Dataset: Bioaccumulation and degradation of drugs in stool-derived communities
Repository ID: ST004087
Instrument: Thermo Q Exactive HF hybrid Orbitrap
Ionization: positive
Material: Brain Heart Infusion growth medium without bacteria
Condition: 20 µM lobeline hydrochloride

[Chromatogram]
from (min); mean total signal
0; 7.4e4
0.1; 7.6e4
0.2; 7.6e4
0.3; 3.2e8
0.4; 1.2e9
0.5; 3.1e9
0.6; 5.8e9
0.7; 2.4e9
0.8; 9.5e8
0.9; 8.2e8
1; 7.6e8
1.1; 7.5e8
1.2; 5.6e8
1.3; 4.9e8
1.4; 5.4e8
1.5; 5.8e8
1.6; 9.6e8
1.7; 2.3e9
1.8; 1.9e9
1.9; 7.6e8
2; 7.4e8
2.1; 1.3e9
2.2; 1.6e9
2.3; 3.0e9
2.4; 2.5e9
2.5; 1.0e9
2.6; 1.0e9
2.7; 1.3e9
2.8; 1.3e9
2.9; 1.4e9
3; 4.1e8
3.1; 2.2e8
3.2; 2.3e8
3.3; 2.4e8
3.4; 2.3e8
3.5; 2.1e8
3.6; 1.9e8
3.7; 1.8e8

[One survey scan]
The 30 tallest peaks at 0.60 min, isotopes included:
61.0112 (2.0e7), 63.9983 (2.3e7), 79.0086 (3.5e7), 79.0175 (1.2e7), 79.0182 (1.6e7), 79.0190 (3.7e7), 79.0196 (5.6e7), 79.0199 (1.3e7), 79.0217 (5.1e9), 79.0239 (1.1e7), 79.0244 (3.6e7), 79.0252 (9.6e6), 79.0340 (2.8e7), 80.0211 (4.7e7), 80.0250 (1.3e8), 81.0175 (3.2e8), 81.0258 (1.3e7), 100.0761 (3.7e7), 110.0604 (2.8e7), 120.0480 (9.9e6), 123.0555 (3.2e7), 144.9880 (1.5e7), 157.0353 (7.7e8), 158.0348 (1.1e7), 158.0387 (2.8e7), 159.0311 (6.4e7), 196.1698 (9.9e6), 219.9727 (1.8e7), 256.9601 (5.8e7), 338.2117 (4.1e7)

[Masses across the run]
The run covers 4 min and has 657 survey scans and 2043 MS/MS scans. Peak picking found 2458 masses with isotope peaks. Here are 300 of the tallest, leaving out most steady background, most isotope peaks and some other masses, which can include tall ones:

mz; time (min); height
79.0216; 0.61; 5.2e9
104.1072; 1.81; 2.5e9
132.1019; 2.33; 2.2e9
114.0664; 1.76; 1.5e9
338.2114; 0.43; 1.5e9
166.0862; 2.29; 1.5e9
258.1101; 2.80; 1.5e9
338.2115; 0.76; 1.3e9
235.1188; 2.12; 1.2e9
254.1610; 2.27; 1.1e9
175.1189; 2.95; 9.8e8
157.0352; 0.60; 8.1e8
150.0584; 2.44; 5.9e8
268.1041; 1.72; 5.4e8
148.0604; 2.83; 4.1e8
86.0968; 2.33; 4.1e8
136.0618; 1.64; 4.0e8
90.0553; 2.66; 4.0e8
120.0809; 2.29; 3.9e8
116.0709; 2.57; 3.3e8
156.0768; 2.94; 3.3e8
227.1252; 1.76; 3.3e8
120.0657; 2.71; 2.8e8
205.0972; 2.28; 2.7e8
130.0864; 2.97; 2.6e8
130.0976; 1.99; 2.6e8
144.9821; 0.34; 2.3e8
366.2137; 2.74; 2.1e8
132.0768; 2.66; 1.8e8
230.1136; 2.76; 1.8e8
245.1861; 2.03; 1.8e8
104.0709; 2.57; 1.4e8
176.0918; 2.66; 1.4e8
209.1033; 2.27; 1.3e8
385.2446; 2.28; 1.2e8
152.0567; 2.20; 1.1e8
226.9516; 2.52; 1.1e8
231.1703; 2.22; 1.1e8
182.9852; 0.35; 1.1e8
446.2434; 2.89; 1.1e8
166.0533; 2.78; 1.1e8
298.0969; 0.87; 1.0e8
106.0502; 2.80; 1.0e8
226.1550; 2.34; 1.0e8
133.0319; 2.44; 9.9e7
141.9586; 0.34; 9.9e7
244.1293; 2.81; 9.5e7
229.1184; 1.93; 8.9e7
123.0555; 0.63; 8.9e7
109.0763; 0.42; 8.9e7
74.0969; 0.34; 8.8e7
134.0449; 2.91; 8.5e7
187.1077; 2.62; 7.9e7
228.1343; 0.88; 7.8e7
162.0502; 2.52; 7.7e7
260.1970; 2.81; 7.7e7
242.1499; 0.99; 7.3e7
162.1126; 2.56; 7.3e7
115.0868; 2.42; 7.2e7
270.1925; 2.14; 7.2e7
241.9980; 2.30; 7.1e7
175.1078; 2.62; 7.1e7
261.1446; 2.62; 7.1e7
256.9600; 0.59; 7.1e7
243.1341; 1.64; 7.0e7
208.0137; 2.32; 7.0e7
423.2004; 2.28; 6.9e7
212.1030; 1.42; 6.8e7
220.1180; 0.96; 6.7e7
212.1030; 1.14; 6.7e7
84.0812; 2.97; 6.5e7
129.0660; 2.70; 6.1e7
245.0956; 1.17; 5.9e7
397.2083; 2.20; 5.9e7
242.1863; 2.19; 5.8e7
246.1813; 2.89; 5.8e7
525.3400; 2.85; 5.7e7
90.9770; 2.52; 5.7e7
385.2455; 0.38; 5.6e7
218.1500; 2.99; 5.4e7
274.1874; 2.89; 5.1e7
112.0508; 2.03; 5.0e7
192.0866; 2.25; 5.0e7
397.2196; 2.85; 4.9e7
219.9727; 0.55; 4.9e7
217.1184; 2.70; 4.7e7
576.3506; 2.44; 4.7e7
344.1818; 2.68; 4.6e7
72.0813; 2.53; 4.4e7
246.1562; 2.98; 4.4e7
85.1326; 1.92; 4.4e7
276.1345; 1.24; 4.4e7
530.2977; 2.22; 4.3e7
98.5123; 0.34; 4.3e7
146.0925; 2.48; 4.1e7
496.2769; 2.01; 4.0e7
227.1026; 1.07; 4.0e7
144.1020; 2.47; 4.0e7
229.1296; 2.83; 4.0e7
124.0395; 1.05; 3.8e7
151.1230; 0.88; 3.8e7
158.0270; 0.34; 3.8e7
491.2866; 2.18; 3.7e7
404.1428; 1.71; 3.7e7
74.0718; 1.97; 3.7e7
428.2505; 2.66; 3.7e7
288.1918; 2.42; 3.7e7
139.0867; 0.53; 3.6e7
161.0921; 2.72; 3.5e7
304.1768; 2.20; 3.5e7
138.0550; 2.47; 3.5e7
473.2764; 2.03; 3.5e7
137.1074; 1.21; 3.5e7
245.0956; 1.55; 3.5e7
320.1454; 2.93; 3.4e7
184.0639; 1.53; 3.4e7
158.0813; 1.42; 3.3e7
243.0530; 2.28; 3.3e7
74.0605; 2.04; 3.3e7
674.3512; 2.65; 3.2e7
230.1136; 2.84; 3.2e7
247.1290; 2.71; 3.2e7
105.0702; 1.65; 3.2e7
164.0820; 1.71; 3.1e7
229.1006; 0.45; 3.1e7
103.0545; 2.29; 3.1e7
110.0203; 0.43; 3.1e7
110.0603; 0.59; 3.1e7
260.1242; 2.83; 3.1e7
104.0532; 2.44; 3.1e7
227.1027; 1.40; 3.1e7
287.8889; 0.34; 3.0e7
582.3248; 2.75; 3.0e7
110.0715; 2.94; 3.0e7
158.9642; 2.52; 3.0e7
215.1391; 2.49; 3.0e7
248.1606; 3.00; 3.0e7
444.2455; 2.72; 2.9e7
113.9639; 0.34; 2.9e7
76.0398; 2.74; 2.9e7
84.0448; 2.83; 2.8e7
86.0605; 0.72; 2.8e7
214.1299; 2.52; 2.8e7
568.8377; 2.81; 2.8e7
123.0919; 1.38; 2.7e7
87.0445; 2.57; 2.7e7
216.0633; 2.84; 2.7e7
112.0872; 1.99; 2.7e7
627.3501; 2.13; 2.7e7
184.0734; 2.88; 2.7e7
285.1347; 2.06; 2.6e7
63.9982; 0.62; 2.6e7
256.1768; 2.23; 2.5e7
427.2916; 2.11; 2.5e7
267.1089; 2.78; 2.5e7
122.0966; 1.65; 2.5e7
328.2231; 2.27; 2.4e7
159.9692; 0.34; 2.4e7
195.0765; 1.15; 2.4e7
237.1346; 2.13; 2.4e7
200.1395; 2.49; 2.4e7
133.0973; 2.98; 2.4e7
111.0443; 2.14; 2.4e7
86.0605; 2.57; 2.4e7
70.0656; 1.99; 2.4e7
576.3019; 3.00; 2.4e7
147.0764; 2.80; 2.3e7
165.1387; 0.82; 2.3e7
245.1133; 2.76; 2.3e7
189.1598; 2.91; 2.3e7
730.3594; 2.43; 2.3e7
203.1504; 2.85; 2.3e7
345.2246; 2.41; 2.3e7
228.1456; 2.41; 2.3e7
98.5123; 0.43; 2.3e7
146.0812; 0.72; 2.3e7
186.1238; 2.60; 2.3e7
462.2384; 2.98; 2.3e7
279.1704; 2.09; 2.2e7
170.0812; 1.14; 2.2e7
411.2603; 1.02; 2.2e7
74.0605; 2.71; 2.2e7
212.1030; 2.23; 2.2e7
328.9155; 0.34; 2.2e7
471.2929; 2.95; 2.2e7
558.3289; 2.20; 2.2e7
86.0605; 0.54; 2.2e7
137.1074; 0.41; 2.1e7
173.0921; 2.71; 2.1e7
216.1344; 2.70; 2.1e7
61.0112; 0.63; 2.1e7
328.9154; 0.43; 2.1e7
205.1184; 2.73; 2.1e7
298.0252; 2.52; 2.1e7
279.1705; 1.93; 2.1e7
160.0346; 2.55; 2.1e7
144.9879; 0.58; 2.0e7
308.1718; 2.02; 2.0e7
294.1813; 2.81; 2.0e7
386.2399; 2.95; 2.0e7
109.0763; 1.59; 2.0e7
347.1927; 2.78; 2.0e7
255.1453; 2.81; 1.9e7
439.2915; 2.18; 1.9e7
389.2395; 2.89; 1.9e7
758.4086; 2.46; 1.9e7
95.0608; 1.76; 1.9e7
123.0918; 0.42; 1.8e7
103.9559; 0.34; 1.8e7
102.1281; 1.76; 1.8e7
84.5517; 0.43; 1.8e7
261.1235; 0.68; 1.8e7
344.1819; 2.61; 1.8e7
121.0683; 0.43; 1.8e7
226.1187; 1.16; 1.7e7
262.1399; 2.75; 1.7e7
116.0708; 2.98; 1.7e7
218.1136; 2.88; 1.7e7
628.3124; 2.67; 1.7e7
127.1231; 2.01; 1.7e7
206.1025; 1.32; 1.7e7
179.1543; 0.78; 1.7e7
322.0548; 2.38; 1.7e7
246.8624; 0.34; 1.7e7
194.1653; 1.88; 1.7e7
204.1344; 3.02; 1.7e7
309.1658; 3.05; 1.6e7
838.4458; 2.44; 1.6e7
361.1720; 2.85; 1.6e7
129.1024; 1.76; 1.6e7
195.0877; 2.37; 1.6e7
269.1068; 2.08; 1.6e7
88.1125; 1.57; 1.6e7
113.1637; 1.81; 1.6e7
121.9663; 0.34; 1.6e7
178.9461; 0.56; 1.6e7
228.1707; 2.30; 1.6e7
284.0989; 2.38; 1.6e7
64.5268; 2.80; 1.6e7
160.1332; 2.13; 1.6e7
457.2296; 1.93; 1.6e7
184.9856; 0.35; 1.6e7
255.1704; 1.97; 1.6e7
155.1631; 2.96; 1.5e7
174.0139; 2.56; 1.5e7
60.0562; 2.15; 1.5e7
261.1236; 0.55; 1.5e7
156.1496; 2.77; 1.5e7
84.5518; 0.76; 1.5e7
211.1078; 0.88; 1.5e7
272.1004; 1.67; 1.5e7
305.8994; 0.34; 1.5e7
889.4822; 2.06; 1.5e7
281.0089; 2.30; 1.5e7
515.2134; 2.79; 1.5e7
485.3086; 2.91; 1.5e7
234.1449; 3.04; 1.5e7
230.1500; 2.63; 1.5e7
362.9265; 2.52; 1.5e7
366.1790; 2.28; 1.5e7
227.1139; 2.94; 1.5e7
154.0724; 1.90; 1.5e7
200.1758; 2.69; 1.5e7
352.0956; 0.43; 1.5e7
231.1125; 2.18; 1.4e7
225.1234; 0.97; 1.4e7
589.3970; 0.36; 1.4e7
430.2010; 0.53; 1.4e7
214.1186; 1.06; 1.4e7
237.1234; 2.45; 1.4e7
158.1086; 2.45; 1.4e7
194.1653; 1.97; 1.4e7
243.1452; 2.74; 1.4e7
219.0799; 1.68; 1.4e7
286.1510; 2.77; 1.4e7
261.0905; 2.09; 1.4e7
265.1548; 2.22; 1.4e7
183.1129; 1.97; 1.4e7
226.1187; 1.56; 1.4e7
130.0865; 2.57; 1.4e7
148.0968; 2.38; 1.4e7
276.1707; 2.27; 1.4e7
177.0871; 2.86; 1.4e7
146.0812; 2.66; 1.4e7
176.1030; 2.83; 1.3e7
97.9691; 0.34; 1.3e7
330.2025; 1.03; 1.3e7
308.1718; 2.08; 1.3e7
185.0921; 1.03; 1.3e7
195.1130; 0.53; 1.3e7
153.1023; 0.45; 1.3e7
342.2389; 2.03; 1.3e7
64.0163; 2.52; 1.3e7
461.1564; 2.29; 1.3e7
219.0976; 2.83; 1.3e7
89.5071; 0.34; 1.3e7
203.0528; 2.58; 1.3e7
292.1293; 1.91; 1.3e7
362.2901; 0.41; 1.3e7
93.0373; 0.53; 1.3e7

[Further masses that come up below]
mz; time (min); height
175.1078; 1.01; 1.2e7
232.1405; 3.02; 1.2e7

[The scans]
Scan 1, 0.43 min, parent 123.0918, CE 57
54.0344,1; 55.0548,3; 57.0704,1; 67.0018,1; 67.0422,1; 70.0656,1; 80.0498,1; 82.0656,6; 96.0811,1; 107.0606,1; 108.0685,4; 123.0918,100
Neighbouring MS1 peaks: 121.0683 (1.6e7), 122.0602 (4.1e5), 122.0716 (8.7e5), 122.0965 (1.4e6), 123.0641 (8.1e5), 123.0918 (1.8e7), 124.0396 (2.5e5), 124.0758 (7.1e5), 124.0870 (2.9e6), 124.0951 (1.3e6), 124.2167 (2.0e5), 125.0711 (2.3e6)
Formula C7H10N2, ion [M+H]+. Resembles 2,3,5-Trimethylpyrazine (Cc1cnc(C)c(C)n1) but not peak for peak; possibly an isomer.
Peaks:
  54.0344 = C3H4N+ (loss of C4H7N)
  55.0548 = C4H7+ (loss of C3H4N2)
  70.0656 = C4H8N+ (loss of C3H3N)
  80.0498 = C5H6N+ (loss of C2H5N)
  82.0656 = C5H8N+ (loss of C2H3N)
  96.0811 = C6H10N+ (loss of HCN)
  108.0685 = C6H8N2+•
  123.0918 = precursor

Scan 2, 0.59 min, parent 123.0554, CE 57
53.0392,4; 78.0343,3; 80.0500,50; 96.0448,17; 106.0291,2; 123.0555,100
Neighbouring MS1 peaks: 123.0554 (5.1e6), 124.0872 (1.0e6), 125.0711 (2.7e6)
Neutral formula C6H6N2O ([M+H]+); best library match Nicotinamide, SMILES NC(=O)c1cccnc1.
Peaks:
  53.0392 = C4H5+ (loss of C2H2N2O)
  78.0343 = C5H4N+ (loss of CH3NO)
  80.0500 = C5H6N+ (loss of HNCO)
  96.0448 = C5H6NO+ (loss of HCN)
  106.0291 = C6H4NO+ (loss of NH3)
  123.0555 = precursor

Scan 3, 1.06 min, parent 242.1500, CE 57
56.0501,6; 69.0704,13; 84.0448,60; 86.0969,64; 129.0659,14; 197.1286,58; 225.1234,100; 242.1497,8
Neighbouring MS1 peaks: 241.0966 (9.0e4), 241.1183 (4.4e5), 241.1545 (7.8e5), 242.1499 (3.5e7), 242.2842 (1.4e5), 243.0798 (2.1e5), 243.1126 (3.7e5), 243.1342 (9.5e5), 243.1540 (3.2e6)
[M+H]+ of C11H19N3O3; a weak lead is CC(C)CC1NC(=O)C(CCC(N)=O)NC1=O or something close to it. Class: Carboxylic acids and derivatives.
Peaks:
  56.0501 = C3H6N+
  69.0704 = C5H9+
  84.0448 = C4H6NO+
  86.0969 = C5H12N+
  129.0659 = C5H9N2O2+
  197.1286 = C10H17N2O2+ (loss of CH3NO)
  225.1234 = C11H17N2O3+ (loss of NH3)
  242.1497 = precursor

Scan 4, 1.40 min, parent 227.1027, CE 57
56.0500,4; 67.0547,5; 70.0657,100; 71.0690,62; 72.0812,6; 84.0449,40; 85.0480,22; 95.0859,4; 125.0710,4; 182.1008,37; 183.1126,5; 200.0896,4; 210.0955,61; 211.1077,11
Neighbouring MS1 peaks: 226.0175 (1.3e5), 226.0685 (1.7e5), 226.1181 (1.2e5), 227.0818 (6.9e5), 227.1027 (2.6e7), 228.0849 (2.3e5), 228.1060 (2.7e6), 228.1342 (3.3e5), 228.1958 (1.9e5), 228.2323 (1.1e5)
[M+H]+ of C10H14N2O4; a weak lead is Cyclo(Pro-Glu), O=C(O)CCC1NC(=O)C2CCCN2C1=O or something close to it.

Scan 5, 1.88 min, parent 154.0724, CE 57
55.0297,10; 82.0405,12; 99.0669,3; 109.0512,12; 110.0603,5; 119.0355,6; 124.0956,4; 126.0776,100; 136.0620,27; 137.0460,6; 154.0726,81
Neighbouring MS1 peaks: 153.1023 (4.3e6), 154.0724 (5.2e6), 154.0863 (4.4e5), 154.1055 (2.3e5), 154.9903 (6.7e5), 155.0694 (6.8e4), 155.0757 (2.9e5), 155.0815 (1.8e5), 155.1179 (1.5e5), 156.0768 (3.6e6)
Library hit: Nc1ncnc(N)c1NC=O; C5H7N5O; [M+H]+. A positional isomer or stereoisomer could give the same spectrum.
Peaks:
  55.0297 = C2H3N2+ (loss of C3H5N3O)
  82.0405 = C3H4N3+ (loss of C2H4N2O)
  109.0512 = C4H5N4+ (loss of CH3NO)
  119.0355 = C5H3N4+ (loss of H2O + NH3)
  136.0620 = C5H6N5+ (loss of H2O)
  137.0460 = C5H5N4O+ (loss of NH3)
  154.0726 = precursor

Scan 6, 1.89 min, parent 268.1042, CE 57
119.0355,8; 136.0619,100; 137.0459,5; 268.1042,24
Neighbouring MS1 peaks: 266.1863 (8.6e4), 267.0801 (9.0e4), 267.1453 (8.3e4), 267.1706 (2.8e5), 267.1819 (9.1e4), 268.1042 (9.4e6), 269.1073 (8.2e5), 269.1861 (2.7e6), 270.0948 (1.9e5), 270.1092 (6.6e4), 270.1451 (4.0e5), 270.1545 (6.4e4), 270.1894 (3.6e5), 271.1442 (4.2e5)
C10H13N5O4, seen as [M+H]+. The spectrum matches Adenosine, Nc1ncnc2c1ncn2C1OC(CO)C(O)C1O (MSI level 2).
Peaks:
  119.0355 = C5H3N4+
  136.0619 = C5H6N5+ protonated adenine
  137.0459 = C5H5N4O+
  268.1042 = precursor

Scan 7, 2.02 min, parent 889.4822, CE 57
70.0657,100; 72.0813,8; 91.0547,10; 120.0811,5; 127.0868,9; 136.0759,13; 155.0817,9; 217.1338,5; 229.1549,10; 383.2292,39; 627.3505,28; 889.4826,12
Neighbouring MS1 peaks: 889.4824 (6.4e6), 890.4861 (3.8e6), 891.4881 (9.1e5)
[M+H]+ of C46H64N8O10; a weak lead is CCC(C)C(NC(=O)C1CCCN1C(=O)CNC(=O)C1CCCN1C(=O)C(Cc1ccccc1)NC(=O)C1CCCN1C(=O)C(Cc1ccc(O)cc1)NC(=O)C(N)C(C)C)C(=O)O or something close to it.
Peaks:
  70.0657 = C4H8N+
  72.0813 = C4H10N+
  91.0547 = C7H7+
  120.0811 = C8H10N+
  127.0868 = C6H11N2O+
  136.0759 = C8H10NO+
  155.0817 = C7H11N2O2+
  217.1338 = C13H17N2O+
  229.1549 = C11H21N2O3+
  627.3505 = C32H47N6O7+
  889.4826 = precursor
Candidates for C46H64N8O10 [M+H]+, with the chance of each:
  CCC(C)C(NC(=O)C1CCCN1C(=O)CNC(=O)C1CCCN1C(=O)C(Cc1ccccc1)NC(=O)C1CCCN1C(=O)C(Cc1ccc(O)cc1)NC(=O)C(N)C(C)C)C(=O)O 0.23
  CCC(C)C(NC(=O)C1CCCN1C(=O)CNC(=O)C1CCCN1C(=O)C(Cc1ccccc1)NC(=O)C1CCCN1C(=O)C(NC(=O)C(N)Cc1ccc(O)cc1)C(C)C)C(=O)O (in silico) 0.03
  other 0.74

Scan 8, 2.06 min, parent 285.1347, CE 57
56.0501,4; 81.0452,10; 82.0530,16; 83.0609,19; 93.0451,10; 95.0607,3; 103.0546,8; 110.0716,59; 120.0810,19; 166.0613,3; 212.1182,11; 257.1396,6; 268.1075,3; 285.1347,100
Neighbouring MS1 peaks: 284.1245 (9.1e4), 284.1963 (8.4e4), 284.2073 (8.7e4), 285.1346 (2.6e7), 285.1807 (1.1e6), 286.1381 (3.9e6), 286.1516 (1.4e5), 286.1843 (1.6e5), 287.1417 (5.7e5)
[M+H]+ of C15H16N4O2; a weak lead is CYCLO(-HIS-PHE), O=C1NC(Cc2cnc[nH]2)C(=O)NC1Cc1ccccc1 or something close to it.
Peaks:
  56.0501 = C3H6N+
  81.0452 = C4H5N2+
  83.0609 = C4H7N2+
  93.0451 = C5H5N2+
  95.0607 = C5H7N2+
  103.0546 = C8H7+
  110.0716 = C5H8N3+
  120.0810 = C8H10N+
  166.0613 = C7H8N3O2+
  212.1182 = C13H14N3+ (loss of C2H3NO2)
  257.1396 = C14H17N4O+ (loss of CO)
  285.1347 = precursor

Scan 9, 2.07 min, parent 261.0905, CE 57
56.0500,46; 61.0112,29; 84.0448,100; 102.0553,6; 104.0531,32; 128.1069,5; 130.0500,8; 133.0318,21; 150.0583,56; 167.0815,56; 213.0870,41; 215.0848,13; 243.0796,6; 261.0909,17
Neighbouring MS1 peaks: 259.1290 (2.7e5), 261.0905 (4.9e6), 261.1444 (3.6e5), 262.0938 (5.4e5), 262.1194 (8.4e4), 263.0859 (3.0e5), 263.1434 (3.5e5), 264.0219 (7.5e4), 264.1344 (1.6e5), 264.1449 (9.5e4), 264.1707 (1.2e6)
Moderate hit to PyroGlu-Met, CSCCC(NC(=O)C1CCC(=O)N1)C(=O)O; C10H16N2O4S as [M+H]+. The formula is firmer than the structure.
Peaks:
  84.0448 = C4H6NO+
  102.0553 = C4H8NO2+
  104.0531 = C4H10NS+
  130.0500 = C5H8NO3+
  133.0318 = C5H9O2S+
  150.0583 = C5H12NO2S+
  167.0815 = C8H11N2O2+ (loss of C2H6O2S)
  213.0870 = C9H13N2O4+ (loss of CH4S)
  215.0848 = C9H15N2O2S+ (loss of CH2O2)
  243.0796 = C10H15N2O3S+ (loss of H2O)
  261.0909 = precursor

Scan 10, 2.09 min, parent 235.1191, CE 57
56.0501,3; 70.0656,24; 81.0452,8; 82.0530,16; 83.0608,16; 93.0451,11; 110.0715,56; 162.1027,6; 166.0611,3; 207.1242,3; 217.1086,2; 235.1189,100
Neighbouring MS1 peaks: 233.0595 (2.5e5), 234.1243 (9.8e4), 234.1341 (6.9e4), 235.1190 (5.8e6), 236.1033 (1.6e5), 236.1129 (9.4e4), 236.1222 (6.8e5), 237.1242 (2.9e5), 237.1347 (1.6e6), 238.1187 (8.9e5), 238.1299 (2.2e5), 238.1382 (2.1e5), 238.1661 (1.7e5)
[M+H]+ of Cyclo(his-pro) (C11H14N4O2); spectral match. O=C1NC(Cc2cnc[nH]2)C(=O)N2CCCC12 Regioisomers cannot be ruled out by MS2.
Peaks:
  56.0501 = C3H6N+
  70.0656 = C4H8N+ pyrrolinium (proline/pyrrolidine immonium)
  81.0452 = C4H5N2+ from *Cc1cnc[nH]1
  83.0608 = C4H7N2+ from *Cc1cnc[nH]1
  93.0451 = C5H5N2+
  110.0715 = C5H8N3+ histidine immonium
  162.1027 = C9H12N3+ (loss of C2H3NO2)
  166.0611 = C7H8N3O2+ (loss of C4H7N)
  207.1242 = C10H15N4O+ (loss of CO)
  217.1086 = C11H13N4O+ (loss of H2O)
  235.1189 = precursor

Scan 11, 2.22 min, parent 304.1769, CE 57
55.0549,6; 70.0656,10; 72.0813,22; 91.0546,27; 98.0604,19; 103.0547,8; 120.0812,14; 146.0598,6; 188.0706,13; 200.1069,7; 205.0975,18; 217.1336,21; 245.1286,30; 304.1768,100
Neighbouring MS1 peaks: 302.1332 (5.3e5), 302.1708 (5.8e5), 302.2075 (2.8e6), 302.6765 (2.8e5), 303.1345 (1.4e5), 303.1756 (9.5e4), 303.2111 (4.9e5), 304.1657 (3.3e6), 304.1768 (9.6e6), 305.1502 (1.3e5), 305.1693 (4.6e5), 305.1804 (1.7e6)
[M+H]+ of C15H21N5O2; probably N=C(N)NCCCC1NC(=O)C(Cc2ccccc2)NC1=O or a near isomer.
Peaks:
  55.0549 = C4H7+
  70.0656 = C4H8N+
  72.0813 = C4H10N+
  91.0546 = C7H7+
  98.0604 = C5H8NO+
  103.0547 = C8H7+
  120.0812 = C8H10N+
  146.0598 = C9H8NO+
  188.0706 = C11H10NO2+
  200.1069 = C13H14NO+
  205.0975 = C11H13N2O2+ (loss of C4H9N3)
  217.1336 = C13H17N2O+ (loss of C2H5N3O)
  245.1286 = C14H17N2O2+ (loss of CH5N3)
  304.1768 = precursor

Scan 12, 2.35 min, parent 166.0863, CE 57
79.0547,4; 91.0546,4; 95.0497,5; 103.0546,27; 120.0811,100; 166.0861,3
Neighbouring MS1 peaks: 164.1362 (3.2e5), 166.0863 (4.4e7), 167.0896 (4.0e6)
Level 2: Phenylalanine | C9H11NO2 | [M+H]+ | NC(Cc1ccccc1)C(=O)O.
Peaks:
  79.0547 = C6H7+ (loss of C3H5NO2)
  91.0546 = C7H7+ (loss of C2H5NO2)
  95.0497 = C6H7O+ (loss of C3H5NO)
  103.0546 = C8H7+ (loss of CH5NO2)
  120.0811 = C8H10N+ (loss of CH2O2)
  166.0861 = precursor

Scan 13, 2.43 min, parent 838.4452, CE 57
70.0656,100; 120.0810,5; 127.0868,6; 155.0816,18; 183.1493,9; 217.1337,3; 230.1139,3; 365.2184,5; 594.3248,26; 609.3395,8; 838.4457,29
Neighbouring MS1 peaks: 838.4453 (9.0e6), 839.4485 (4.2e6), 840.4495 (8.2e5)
[M+H]+ of C41H59N9O10; a weak lead is CCC(C)C(NC(=O)C1CCCN1C(=O)CNC(=O)C1CCCN1C(=O)C(Cc1ccccc1)NC(=O)C1CCCN1)C(=O)N1CCCC1C(=O)NC(CC(N)=O)C(=O)O or something close to it.
Peaks:
  70.0656 = C4H8N+
  120.0810 = C8H10N+
  127.0868 = C6H11N2O+
  155.0816 = C7H11N2O2+
  183.1493 = C10H19N2O+
  838.4457 = precursor
Candidates for C41H59N9O10 [M+H]+, with the chance of each:
  CCC(C)C(NC(=O)C1CCCN1C(=O)CNC(=O)C1CCCN1C(=O)C(Cc1ccccc1)NC(=O)C1CCCN1)C(=O)N1CCCC1C(=O)NC(CC(N)=O)C(=O)O 0.42
  CC(C)CC(NC(=O)C1CCCN1C(=O)CNC(=O)C1CCCN1C(=O)C(Cc1ccccc1)NC(=O)C1CCCN1)C(=O)N1CCCC1C(=O)NC(CC(N)=O)C(=O)O (in silico) 0.03
  other 0.55

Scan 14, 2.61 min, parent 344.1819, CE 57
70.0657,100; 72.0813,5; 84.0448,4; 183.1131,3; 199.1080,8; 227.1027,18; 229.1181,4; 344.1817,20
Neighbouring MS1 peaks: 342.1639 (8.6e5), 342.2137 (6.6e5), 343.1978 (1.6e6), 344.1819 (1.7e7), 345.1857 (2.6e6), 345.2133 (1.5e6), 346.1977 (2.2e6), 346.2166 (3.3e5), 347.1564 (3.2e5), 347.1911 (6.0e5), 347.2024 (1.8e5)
[M+H]+ of C15H25N3O6; probably Pro-Glu-Val, CC(C)C(NC(=O)C(CCC(=O)O)NC(=O)C1CCCN1)C(=O)O or a near isomer.
Peaks:
  70.0657 = C4H8N+
  72.0813 = C4H10N+
  84.0448 = C4H6NO+
  199.1080 = C9H15N2O3+
  227.1027 = C10H15N2O4+
  229.1181 = C10H17N2O4+
  344.1817 = precursor

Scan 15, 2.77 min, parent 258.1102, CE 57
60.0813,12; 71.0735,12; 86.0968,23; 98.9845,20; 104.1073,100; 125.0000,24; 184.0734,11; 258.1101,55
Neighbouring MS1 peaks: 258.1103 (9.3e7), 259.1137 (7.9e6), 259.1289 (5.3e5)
Neutral formula C8H20NO6P ([M+H]+); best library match Glycero-3-phosphocholine, SMILES C[N+](C)(C)CCOP(=O)([O-])OCC(O)CO.
Peaks:
  60.0813 = C3H10N+
  86.0968 = C5H12N+
  98.9845 = H4O4P+
  104.1073 = C5H14NO+
  125.0000 = C2H6O4P+
  184.0734 = C5H15NO4P+ (loss of C3H6O2)
  258.1101 = precursor

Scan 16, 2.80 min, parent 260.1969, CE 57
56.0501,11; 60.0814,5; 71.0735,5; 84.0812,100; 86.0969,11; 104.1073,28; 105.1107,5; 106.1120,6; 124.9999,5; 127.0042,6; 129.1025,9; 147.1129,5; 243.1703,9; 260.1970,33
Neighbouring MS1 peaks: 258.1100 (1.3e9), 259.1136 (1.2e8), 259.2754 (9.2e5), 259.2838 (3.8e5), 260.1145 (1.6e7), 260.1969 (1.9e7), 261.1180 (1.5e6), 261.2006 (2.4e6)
Tentative: H-Lys-Leu-OH (C12H25N3O3, [M+H]+), CC(C)CC(NC(=O)C(N)CCCCN)C(=O)O, or a close isomer. The isomer Lysyl-Isoleucine (CCC(C)C(NC(=O)C(N)CCCCN)C(=O)O) fits about as well.
Peaks:
  56.0501 = C3H6N+
  84.0812 = C5H10N+
  86.0969 = C5H12N+
  129.1025 = C6H13N2O+
  147.1129 = C6H15N2O2+
  243.1703 = C12H23N2O3+ (loss of NH3)
  260.1970 = precursor

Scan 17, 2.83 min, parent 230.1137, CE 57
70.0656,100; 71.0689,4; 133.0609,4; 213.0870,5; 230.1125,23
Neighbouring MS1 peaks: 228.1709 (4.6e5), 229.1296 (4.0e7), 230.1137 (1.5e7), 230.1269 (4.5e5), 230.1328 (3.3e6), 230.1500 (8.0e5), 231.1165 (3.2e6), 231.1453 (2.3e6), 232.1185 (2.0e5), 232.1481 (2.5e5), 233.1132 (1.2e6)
[M+H]+ of C9H15N3O4; a weak lead is prolylasparagine, NC(=O)CC(NC(=O)C1CCCN1)C(=O)O or something close to it.
Peaks:
  70.0656 = C4H8N+
  133.0609 = C4H9N2O3+ (loss of C5H7NO)
  213.0870 = C9H13N2O4+ (loss of NH3)
  230.1125 = precursor

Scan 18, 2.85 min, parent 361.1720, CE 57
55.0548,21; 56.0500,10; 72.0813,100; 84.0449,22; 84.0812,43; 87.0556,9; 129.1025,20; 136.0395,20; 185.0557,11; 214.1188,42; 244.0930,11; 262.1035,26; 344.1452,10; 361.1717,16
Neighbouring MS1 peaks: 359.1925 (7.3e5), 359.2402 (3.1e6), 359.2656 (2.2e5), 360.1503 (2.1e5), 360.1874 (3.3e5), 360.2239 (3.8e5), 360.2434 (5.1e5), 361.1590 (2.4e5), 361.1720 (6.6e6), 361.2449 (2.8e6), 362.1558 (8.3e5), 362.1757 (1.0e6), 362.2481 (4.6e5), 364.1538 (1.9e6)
[M+H]+ of C14H24N4O7; a weak lead is Val-Asn-Glu, CC(C)C(N)C(=O)NC(CC(N)=O)C(=O)NC(CCC(=O)O)C(=O)O or something close to it.
Peaks:
  55.0548 = C4H7+
  56.0500 = C3H6N+
  72.0813 = C4H10N+
  84.0449 = C4H6NO+
  84.0812 = C5H10N+
  87.0556 = C3H7N2O+
  129.1025 = C6H13N2O+
  136.0395 = C7H6NO2+
  185.0557 = C7H9N2O4+
  214.1188 = C9H16N3O3+
  244.0930 = C9H14N3O5+
  262.1035 = C9H16N3O6+ (loss of C5H9NO)
  344.1452 = C14H22N3O7+ (loss of NH3)
  361.1717 = precursor

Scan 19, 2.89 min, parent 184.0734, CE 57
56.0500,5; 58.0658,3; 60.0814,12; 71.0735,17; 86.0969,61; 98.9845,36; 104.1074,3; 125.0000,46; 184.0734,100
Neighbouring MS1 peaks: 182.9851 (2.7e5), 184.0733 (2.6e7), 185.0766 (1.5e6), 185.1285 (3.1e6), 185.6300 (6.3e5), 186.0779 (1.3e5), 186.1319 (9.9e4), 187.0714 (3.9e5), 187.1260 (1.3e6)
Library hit: Phosphocholine; C5H15NO4P; [M]+; C[N+](C)(C)CCOP(=O)(O)O.
Peaks:
  56.0500 = C3H6N+
  58.0658 = C3H8N+ dimethyliminium
  60.0814 = C3H10N+ protonated trimethylamine
  86.0969 = C5H12N+ (loss of H3PO4)
  98.9845 = H4O4P+ (loss of C5H11N)
  104.1074 = C5H14NO+ choline
  125.0000 = C2H6O4P+ (loss of C3H9N)
  184.0734 = precursor

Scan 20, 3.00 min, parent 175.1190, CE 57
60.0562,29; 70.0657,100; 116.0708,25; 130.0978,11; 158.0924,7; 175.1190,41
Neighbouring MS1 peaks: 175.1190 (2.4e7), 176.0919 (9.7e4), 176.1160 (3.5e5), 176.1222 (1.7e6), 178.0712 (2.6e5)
C6H14N4O2, seen as [M+H]+. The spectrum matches Arginine, N=C(N)NCCCC(N)C(=O)O (MSI level 2).
Peaks:
  70.0657 = C4H8N+
  116.0708 = C5H10NO2+ from *CCCC(N)C(=O)O
  130.0978 = C5H12N3O+ (loss of CH3NO)
  158.0924 = C6H12N3O2+ (loss of NH3)
  175.1190 = precursor

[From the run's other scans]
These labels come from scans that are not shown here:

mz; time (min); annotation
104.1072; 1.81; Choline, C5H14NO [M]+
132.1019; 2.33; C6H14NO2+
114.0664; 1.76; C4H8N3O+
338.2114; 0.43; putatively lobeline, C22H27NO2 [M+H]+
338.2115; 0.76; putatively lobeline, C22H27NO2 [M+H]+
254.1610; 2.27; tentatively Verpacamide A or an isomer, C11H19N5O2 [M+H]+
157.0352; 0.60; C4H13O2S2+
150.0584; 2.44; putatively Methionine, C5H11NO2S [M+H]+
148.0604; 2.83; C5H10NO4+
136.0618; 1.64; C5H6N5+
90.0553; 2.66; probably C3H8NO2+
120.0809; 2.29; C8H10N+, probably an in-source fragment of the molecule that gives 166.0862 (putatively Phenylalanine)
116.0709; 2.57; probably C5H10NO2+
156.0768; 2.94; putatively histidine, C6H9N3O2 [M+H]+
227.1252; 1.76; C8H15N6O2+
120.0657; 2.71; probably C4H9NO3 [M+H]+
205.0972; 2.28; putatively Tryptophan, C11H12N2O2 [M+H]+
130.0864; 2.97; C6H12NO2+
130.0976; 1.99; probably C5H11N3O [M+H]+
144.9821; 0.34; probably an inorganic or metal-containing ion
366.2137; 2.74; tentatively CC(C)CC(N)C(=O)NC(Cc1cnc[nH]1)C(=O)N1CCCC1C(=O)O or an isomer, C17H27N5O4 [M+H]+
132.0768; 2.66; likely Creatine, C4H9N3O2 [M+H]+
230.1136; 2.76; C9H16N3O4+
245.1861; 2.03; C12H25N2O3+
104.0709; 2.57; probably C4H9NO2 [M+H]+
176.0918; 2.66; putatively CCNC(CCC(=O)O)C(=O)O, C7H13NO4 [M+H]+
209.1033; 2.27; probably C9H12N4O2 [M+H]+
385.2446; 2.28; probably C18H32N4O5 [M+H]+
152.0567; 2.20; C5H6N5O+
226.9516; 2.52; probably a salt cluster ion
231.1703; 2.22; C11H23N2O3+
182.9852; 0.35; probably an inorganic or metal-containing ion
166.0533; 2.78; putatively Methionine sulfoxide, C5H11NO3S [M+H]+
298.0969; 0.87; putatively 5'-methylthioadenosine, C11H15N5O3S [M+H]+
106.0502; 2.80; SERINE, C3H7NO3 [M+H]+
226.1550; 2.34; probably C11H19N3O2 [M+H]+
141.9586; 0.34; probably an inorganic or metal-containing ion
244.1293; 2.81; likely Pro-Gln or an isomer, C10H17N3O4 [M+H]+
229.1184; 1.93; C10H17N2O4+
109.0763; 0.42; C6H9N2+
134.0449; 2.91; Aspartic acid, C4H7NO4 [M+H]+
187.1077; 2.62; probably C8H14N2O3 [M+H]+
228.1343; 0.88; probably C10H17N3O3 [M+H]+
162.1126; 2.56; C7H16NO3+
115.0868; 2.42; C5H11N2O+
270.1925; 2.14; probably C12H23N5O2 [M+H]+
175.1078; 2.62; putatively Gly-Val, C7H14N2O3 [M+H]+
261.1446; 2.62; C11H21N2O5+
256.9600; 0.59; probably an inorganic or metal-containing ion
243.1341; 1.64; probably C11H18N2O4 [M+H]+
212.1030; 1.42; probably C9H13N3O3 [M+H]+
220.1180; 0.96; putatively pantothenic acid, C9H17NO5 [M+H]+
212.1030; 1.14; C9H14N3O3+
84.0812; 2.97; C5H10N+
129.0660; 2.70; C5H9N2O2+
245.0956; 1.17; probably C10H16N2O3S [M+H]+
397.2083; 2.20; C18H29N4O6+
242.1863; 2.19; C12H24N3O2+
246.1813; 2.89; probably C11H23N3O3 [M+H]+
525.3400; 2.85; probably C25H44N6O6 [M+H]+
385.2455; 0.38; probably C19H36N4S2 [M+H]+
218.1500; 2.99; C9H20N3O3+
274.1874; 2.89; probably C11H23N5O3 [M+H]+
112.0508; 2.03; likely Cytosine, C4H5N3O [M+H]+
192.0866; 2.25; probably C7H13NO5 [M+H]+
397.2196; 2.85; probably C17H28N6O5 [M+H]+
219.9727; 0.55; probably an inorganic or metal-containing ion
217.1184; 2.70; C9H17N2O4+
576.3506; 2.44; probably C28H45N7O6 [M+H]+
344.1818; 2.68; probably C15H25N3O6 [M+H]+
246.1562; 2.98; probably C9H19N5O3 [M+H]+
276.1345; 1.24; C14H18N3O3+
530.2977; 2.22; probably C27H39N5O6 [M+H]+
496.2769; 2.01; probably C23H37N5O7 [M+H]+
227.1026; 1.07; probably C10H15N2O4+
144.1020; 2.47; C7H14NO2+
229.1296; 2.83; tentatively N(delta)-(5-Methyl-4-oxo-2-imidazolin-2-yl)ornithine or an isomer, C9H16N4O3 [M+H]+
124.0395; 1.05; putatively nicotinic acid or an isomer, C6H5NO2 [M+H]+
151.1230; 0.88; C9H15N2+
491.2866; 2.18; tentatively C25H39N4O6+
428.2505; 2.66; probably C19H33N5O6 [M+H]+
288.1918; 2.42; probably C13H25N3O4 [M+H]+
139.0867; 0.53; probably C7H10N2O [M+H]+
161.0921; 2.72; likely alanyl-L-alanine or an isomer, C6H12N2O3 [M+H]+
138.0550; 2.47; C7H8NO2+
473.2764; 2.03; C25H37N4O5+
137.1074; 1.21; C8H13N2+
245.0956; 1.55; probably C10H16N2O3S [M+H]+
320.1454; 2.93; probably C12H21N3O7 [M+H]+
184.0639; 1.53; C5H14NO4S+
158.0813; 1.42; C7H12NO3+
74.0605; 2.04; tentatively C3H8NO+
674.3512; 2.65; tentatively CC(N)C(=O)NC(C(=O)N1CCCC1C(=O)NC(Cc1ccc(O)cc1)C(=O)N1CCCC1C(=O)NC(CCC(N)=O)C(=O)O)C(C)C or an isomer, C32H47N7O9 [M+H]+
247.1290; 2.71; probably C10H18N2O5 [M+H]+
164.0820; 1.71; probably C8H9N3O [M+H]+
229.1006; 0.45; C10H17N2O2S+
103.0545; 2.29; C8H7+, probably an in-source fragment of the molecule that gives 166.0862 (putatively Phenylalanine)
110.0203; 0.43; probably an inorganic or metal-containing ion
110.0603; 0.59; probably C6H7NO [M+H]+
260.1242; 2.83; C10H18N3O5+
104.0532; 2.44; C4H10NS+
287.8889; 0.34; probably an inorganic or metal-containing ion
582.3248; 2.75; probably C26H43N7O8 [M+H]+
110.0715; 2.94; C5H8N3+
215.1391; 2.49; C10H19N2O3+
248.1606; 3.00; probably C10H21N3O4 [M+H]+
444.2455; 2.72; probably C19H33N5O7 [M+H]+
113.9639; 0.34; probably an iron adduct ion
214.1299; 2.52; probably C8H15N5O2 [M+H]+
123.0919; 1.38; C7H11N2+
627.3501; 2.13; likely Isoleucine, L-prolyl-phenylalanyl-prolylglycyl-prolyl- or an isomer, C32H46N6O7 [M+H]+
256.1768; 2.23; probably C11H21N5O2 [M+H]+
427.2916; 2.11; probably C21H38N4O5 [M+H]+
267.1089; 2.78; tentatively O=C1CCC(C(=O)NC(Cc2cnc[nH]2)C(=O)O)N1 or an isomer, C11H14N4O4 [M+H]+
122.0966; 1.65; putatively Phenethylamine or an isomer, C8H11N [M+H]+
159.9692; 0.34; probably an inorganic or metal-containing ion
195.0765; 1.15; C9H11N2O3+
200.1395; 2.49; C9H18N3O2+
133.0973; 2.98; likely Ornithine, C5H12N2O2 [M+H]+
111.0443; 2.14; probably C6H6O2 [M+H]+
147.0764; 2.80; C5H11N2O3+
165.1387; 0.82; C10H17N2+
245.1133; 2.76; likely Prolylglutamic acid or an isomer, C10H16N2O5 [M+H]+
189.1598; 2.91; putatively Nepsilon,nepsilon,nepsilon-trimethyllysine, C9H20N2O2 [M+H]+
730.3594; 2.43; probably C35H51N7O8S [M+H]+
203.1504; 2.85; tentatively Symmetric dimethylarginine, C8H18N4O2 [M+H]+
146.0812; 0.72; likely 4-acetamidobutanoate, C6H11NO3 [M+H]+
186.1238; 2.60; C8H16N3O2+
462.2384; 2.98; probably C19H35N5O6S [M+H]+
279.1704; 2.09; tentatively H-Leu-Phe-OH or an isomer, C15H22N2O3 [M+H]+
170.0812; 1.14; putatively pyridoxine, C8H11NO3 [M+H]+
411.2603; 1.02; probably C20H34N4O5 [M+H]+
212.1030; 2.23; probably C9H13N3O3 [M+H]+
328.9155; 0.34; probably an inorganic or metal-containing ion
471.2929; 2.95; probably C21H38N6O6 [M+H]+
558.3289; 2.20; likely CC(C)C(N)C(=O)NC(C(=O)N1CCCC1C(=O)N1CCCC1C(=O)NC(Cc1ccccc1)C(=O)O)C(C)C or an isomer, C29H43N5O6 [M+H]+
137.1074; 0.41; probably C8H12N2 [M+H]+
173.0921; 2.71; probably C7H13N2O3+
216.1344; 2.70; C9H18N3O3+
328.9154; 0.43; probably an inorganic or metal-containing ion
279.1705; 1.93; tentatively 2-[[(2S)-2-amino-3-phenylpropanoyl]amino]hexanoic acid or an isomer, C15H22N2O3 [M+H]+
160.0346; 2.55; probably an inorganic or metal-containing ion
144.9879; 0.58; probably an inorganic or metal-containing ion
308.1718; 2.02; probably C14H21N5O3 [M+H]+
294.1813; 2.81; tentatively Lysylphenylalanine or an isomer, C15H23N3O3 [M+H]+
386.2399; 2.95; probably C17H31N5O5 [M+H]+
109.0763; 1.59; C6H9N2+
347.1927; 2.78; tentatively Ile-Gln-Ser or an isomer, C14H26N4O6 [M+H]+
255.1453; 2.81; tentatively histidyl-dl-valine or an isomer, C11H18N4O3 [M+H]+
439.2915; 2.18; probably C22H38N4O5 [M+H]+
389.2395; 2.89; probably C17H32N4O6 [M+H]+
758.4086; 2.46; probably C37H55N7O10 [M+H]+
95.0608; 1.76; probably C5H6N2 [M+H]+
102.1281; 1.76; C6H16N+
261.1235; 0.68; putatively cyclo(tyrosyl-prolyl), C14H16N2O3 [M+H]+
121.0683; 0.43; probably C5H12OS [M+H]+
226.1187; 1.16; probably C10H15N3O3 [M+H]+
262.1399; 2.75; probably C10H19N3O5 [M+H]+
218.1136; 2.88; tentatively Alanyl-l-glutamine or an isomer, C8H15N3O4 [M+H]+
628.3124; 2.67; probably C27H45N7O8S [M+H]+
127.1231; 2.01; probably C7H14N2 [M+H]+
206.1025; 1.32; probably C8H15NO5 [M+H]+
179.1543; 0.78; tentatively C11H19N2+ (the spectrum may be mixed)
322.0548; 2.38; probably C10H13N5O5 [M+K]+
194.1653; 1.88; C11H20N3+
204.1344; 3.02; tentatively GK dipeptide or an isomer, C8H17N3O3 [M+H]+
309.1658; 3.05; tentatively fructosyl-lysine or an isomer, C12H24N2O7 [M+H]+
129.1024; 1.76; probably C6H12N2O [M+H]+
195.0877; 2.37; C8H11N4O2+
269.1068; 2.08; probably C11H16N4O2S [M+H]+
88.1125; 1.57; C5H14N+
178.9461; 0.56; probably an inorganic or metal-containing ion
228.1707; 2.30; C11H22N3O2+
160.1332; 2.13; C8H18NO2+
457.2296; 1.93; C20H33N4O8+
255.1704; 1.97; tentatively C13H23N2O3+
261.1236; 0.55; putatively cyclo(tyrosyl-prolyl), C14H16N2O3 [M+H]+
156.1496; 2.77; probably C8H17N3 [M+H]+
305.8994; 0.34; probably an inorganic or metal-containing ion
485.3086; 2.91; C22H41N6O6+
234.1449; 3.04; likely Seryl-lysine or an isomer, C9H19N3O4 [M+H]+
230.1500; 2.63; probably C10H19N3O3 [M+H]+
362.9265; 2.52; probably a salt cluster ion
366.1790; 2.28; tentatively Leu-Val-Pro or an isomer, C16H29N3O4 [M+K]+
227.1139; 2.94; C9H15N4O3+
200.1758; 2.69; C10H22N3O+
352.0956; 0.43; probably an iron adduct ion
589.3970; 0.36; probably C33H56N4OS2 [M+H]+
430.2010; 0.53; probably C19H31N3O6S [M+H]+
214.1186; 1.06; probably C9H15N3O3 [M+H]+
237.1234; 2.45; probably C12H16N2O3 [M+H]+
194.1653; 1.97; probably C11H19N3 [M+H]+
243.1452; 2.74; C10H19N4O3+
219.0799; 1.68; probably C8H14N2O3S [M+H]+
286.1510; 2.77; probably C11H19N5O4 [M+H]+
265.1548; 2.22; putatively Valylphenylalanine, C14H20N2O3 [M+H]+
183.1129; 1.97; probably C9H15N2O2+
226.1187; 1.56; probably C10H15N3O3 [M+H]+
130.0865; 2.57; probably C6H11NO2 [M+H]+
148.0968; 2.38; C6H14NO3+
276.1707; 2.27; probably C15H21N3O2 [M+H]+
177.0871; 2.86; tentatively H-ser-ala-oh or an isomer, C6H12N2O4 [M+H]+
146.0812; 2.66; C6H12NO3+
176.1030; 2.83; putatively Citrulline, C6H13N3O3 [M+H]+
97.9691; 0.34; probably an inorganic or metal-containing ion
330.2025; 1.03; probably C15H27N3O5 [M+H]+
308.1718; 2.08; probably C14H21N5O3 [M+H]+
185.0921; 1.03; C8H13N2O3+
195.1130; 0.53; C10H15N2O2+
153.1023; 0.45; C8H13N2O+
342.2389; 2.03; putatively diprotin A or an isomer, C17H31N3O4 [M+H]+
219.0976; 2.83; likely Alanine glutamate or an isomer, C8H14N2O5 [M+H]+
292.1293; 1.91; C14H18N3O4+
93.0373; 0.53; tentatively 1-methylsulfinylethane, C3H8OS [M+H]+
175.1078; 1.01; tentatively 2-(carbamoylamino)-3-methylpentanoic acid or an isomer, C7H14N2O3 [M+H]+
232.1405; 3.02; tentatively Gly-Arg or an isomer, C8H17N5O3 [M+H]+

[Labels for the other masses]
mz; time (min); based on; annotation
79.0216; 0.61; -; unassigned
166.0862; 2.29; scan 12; putatively Phenylalanine, C9H11NO2 [M+H]+
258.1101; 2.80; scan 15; putatively Glycero-3-phosphocholine, C8H20NO6P [M+H]+
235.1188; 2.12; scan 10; putatively Cyclo(his-pro), C11H14N4O2 [M+H]+
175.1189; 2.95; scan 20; putatively Arginine, C6H14N4O2 [M+H]+
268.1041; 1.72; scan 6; putatively Adenosine, C10H13N5O4 [M+H]+
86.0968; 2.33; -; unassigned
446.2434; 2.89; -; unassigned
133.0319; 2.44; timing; probably [M+H-NH3]+ of the molecule that gives 150.0584 (putatively Methionine)
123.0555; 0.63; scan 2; putatively Nicotinamide, C6H6N2O [M+H]+
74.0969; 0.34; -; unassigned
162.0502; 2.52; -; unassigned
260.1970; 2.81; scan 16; tentatively H-Lys-Leu-OH or an isomer, C12H25N3O3 [M+H]+
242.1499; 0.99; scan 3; tentatively CC(C)CC1NC(=O)C(CCC(N)=O)NC1=O or an isomer, C11H19N3O3 [M+H]+
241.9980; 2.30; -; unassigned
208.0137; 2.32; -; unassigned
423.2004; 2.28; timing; probably [M+K]+ of the molecule that gives 385.2446 (C18H32N4O5)
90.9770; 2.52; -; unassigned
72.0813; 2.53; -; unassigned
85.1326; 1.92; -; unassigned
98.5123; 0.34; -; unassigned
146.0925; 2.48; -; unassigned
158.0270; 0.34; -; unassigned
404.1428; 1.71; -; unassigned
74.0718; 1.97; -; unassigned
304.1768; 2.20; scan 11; likely N=C(N)NCCCC1NC(=O)C(Cc2ccccc2)NC1=O or an isomer, C15H21N5O2 [M+H]+
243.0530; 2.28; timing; probably [M+K]+ of the molecule that gives 205.0972 (putatively Tryptophan)
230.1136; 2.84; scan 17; tentatively prolylasparagine or an isomer, C9H15N3O4 [M+H]+
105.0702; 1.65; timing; probably [M+H-NH3]+ of the molecule that gives 122.0966 (putatively Phenethylamine or an isomer)
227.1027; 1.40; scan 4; tentatively Cyclo(Pro-Glu) or an isomer, C10H14N2O4 [M+H]+
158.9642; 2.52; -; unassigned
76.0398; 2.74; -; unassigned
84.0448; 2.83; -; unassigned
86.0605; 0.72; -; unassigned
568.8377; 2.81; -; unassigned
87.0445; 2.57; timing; probably [M+H-NH3]+ of the molecule that gives 104.0709 (C4H9NO2)
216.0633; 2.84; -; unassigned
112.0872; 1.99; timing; probably [M+H-H2O]+ of the molecule that gives 130.0976 (C5H11N3O)
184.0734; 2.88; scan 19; putatively Phosphocholine, C5H15NO4P [M]+
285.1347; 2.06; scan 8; tentatively CYCLO(-HIS-PHE) or an isomer, C15H16N4O2 [M+H]+
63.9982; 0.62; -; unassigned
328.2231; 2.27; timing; probably [M+H]+ of the molecule that gives 366.1790 (tentatively Leu-Val-Pro or an isomer)
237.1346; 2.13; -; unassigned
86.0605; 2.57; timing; probably [M+H-H2O]+ of the molecule that gives 104.0709 (C4H9NO2)
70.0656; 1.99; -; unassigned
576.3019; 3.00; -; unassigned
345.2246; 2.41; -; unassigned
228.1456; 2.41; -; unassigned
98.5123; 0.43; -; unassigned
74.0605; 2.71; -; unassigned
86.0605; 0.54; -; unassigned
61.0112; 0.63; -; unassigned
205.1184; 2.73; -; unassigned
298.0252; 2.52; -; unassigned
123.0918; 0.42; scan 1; tentatively 2,3,5-Trimethylpyrazine or an isomer, C7H10N2 [M+H]+
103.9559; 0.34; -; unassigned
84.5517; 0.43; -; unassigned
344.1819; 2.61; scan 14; likely Pro-Glu-Val or an isomer, C15H25N3O6 [M+H]+
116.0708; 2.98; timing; probably [M+H-NH3]+ of the molecule that gives 133.0973 (likely Ornithine)
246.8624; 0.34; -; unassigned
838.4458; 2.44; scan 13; tentatively CCC(C)C(NC(=O)C1CCCN1C(=O)CNC(=O)C1CCCN1C(=O)C(Cc1ccccc1)NC(=O)C1CCCN1)C(=O)N1CCCC1C(=O)NC(CC(N)=O)C(=O)O or an isomer, C41H59N9O10 [M+H]+
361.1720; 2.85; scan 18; tentatively Val-Asn-Glu or an isomer, C14H24N4O7 [M+H]+
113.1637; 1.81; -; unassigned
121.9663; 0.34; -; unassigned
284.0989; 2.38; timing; probably [M+H]+ of the molecule that gives 322.0548 (C10H13N5O5)
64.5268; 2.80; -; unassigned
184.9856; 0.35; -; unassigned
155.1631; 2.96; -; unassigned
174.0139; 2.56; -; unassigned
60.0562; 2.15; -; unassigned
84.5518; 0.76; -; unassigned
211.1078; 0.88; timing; probably [M+H-NH3]+ of the molecule that gives 228.1343 (C10H17N3O3)
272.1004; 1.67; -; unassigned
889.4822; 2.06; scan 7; tentatively CCC(C)C(NC(=O)C1CCCN1C(=O)CNC(=O)C1CCCN1C(=O)C(Cc1ccccc1)NC(=O)C1CCCN1C(=O)C(Cc1ccc(O)cc1)NC(=O)C(N)C(C)C)C(=O)O or an isomer, C46H64N8O10 [M+H]+
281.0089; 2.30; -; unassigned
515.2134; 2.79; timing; probably [2M+H]+ of the molecule that gives 258.1101 (putatively Glycero-3-phosphocholine)
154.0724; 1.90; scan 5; putatively Nc1ncnc(N)c1NC=O, C5H7N5O [M+H]+
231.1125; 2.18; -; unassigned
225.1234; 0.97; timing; probably [M+H-NH3]+ of the molecule that gives 242.1499 (tentatively CC(C)CC1NC(=O)C(CCC(N)=O)NC1=O or an isomer)
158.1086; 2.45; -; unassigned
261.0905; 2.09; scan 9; tentatively PyroGlu-Met or an isomer, C10H16N2O4S [M+H]+
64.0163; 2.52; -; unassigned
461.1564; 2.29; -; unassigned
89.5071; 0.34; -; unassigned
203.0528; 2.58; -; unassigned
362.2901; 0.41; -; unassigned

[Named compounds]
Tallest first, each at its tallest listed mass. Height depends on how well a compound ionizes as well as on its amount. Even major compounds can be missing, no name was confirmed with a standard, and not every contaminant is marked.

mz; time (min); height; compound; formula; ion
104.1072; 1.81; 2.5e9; Choline; C5H14NO; [M]+
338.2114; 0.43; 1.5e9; putatively lobeline; C22H27NO2; [M+H]+
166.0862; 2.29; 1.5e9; putatively Phenylalanine; C9H11NO2; [M+H]+
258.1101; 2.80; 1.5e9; putatively Glycero-3-phosphocholine; C8H20NO6P; [M+H]+
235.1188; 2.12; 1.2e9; putatively Cyclo(his-pro); C11H14N4O2; [M+H]+
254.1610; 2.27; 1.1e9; tentatively Verpacamide A or an isomer; C11H19N5O2; [M+H]+
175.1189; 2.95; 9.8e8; putatively Arginine; C6H14N4O2; [M+H]+
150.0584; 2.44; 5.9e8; putatively Methionine; C5H11NO2S; [M+H]+
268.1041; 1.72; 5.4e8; putatively Adenosine; C10H13N5O4; [M+H]+
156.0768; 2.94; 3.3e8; putatively histidine; C6H9N3O2; [M+H]+
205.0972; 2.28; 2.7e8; putatively Tryptophan; C11H12N2O2; [M+H]+
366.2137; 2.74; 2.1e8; tentatively CC(C)CC(N)C(=O)NC(Cc1cnc[nH]1)C(=O)N1CCCC1C(=O)O or an isomer; C17H27N5O4; [M+H]+
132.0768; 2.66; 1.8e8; likely Creatine; C4H9N3O2; [M+H]+
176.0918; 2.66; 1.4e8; putatively CCNC(CCC(=O)O)C(=O)O; C7H13NO4; [M+H]+
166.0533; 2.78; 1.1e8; putatively Methionine sulfoxide; C5H11NO3S; [M+H]+
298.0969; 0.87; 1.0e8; putatively 5'-methylthioadenosine; C11H15N5O3S; [M+H]+
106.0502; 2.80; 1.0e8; SERINE; C3H7NO3; [M+H]+
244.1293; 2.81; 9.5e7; likely Pro-Gln or an isomer; C10H17N3O4; [M+H]+
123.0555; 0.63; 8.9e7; putatively Nicotinamide; C6H6N2O; [M+H]+
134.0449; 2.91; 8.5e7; Aspartic acid; C4H7NO4; [M+H]+
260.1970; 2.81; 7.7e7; tentatively H-Lys-Leu-OH or an isomer; C12H25N3O3; [M+H]+
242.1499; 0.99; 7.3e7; tentatively CC(C)CC1NC(=O)C(CCC(N)=O)NC1=O or an isomer; C11H19N3O3; [M+H]+
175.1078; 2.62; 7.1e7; putatively Gly-Val; C7H14N2O3; [M+H]+
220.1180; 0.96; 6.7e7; putatively pantothenic acid; C9H17NO5; [M+H]+
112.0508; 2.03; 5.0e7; likely Cytosine; C4H5N3O; [M+H]+
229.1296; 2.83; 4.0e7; tentatively N(delta)-(5-Methyl-4-oxo-2-imidazolin-2-yl)ornithine or an isomer; C9H16N4O3; [M+H]+
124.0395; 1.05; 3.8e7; putatively nicotinic acid or an isomer; C6H5NO2; [M+H]+
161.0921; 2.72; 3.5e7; likely alanyl-L-alanine or an isomer; C6H12N2O3; [M+H]+
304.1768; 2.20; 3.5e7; likely N=C(N)NCCCC1NC(=O)C(Cc2ccccc2)NC1=O or an isomer; C15H21N5O2; [M+H]+
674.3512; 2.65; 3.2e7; tentatively CC(N)C(=O)NC(C(=O)N1CCCC1C(=O)NC(Cc1ccc(O)cc1)C(=O)N1CCCC1C(=O)NC(CCC(N)=O)C(=O)O)C(C)C or an isomer; C32H47N7O9; [M+H]+
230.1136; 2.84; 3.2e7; tentatively prolylasparagine or an isomer; C9H15N3O4; [M+H]+
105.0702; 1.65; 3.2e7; putatively Phenethylamine or an isomer; C8H11N; probably [M+H-NH3]+
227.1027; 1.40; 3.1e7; tentatively Cyclo(Pro-Glu) or an isomer; C10H14N2O4; [M+H]+
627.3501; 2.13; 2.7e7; likely Isoleucine, L-prolyl-phenylalanyl-prolylglycyl-prolyl- or an isomer; C32H46N6O7; [M+H]+
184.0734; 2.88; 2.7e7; putatively Phosphocholine; C5H15NO4P; [M]+
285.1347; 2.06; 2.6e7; tentatively CYCLO(-HIS-PHE) or an isomer; C15H16N4O2; [M+H]+
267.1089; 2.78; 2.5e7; tentatively O=C1CCC(C(=O)NC(Cc2cnc[nH]2)C(=O)O)N1 or an isomer; C11H14N4O4; [M+H]+
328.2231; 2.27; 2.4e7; tentatively Leu-Val-Pro or an isomer; C16H29N3O4; probably [M+H]+
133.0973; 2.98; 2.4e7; likely Ornithine; C5H12N2O2; [M+H]+
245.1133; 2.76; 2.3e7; likely Prolylglutamic acid or an isomer; C10H16N2O5; [M+H]+
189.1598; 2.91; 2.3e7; putatively Nepsilon,nepsilon,nepsilon-trimethyllysine; C9H20N2O2; [M+H]+
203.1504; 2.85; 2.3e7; tentatively Symmetric dimethylarginine; C8H18N4O2; [M+H]+
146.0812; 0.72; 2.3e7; likely 4-acetamidobutanoate; C6H11NO3; [M+H]+
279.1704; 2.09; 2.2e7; tentatively H-Leu-Phe-OH or an isomer; C15H22N2O3; [M+H]+
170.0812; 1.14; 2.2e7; putatively pyridoxine; C8H11NO3; [M+H]+
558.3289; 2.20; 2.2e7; likely CC(C)C(N)C(=O)NC(C(=O)N1CCCC1C(=O)N1CCCC1C(=O)NC(Cc1ccccc1)C(=O)O)C(C)C or an isomer; C29H43N5O6; [M+H]+
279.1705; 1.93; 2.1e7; tentatively 2-[[(2S)-2-amino-3-phenylpropanoyl]amino]hexanoic acid or an isomer; C15H22N2O3; [M+H]+
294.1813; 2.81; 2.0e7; tentatively Lysylphenylalanine or an isomer; C15H23N3O3; [M+H]+
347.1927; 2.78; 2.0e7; tentatively Ile-Gln-Ser or an isomer; C14H26N4O6; [M+H]+
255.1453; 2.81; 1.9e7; tentatively histidyl-dl-valine or an isomer; C11H18N4O3; [M+H]+
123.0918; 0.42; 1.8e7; tentatively 2,3,5-Trimethylpyrazine or an isomer; C7H10N2; [M+H]+
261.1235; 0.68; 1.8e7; putatively cyclo(tyrosyl-prolyl); C14H16N2O3; [M+H]+
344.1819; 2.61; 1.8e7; likely Pro-Glu-Val or an isomer; C15H25N3O6; [M+H]+
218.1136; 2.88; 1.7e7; tentatively Alanyl-l-glutamine or an isomer; C8H15N3O4; [M+H]+
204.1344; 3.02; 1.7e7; tentatively GK dipeptide or an isomer; C8H17N3O3; [M+H]+
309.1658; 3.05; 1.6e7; tentatively fructosyl-lysine or an isomer; C12H24N2O7; [M+H]+
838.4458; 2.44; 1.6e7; tentatively CCC(C)C(NC(=O)C1CCCN1C(=O)CNC(=O)C1CCCN1C(=O)C(Cc1ccccc1)NC(=O)C1CCCN1)C(=O)N1CCCC1C(=O)NC(CC(N)=O)C(=O)O or an isomer; C41H59N9O10; [M+H]+
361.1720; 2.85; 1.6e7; tentatively Val-Asn-Glu or an isomer; C14H24N4O7; [M+H]+
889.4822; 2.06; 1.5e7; tentatively CCC(C)C(NC(=O)C1CCCN1C(=O)CNC(=O)C1CCCN1C(=O)C(Cc1ccccc1)NC(=O)C1CCCN1C(=O)C(Cc1ccc(O)cc1)NC(=O)C(N)C(C)C)C(=O)O or an isomer; C46H64N8O10; [M+H]+
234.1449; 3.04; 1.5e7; likely Seryl-lysine or an isomer; C9H19N3O4; [M+H]+
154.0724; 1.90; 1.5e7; putatively Nc1ncnc(N)c1NC=O; C5H7N5O; [M+H]+
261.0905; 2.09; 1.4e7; tentatively PyroGlu-Met or an isomer; C10H16N2O4S; [M+H]+
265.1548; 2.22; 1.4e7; putatively Valylphenylalanine; C14H20N2O3; [M+H]+
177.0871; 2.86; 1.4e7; tentatively H-ser-ala-oh or an isomer; C6H12N2O4; [M+H]+
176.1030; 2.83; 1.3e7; putatively Citrulline; C6H13N3O3; [M+H]+
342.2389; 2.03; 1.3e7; putatively diprotin A or an isomer; C17H31N3O4; [M+H]+
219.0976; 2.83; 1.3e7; likely Alanine glutamate or an isomer; C8H14N2O5; [M+H]+
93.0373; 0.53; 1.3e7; tentatively 1-methylsulfinylethane; C3H8OS; [M+H]+
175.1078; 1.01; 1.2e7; tentatively 2-(carbamoylamino)-3-methylpentanoic acid or an isomer; C7H14N2O3; [M+H]+
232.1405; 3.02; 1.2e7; tentatively Gly-Arg or an isomer; C8H17N5O3; [M+H]+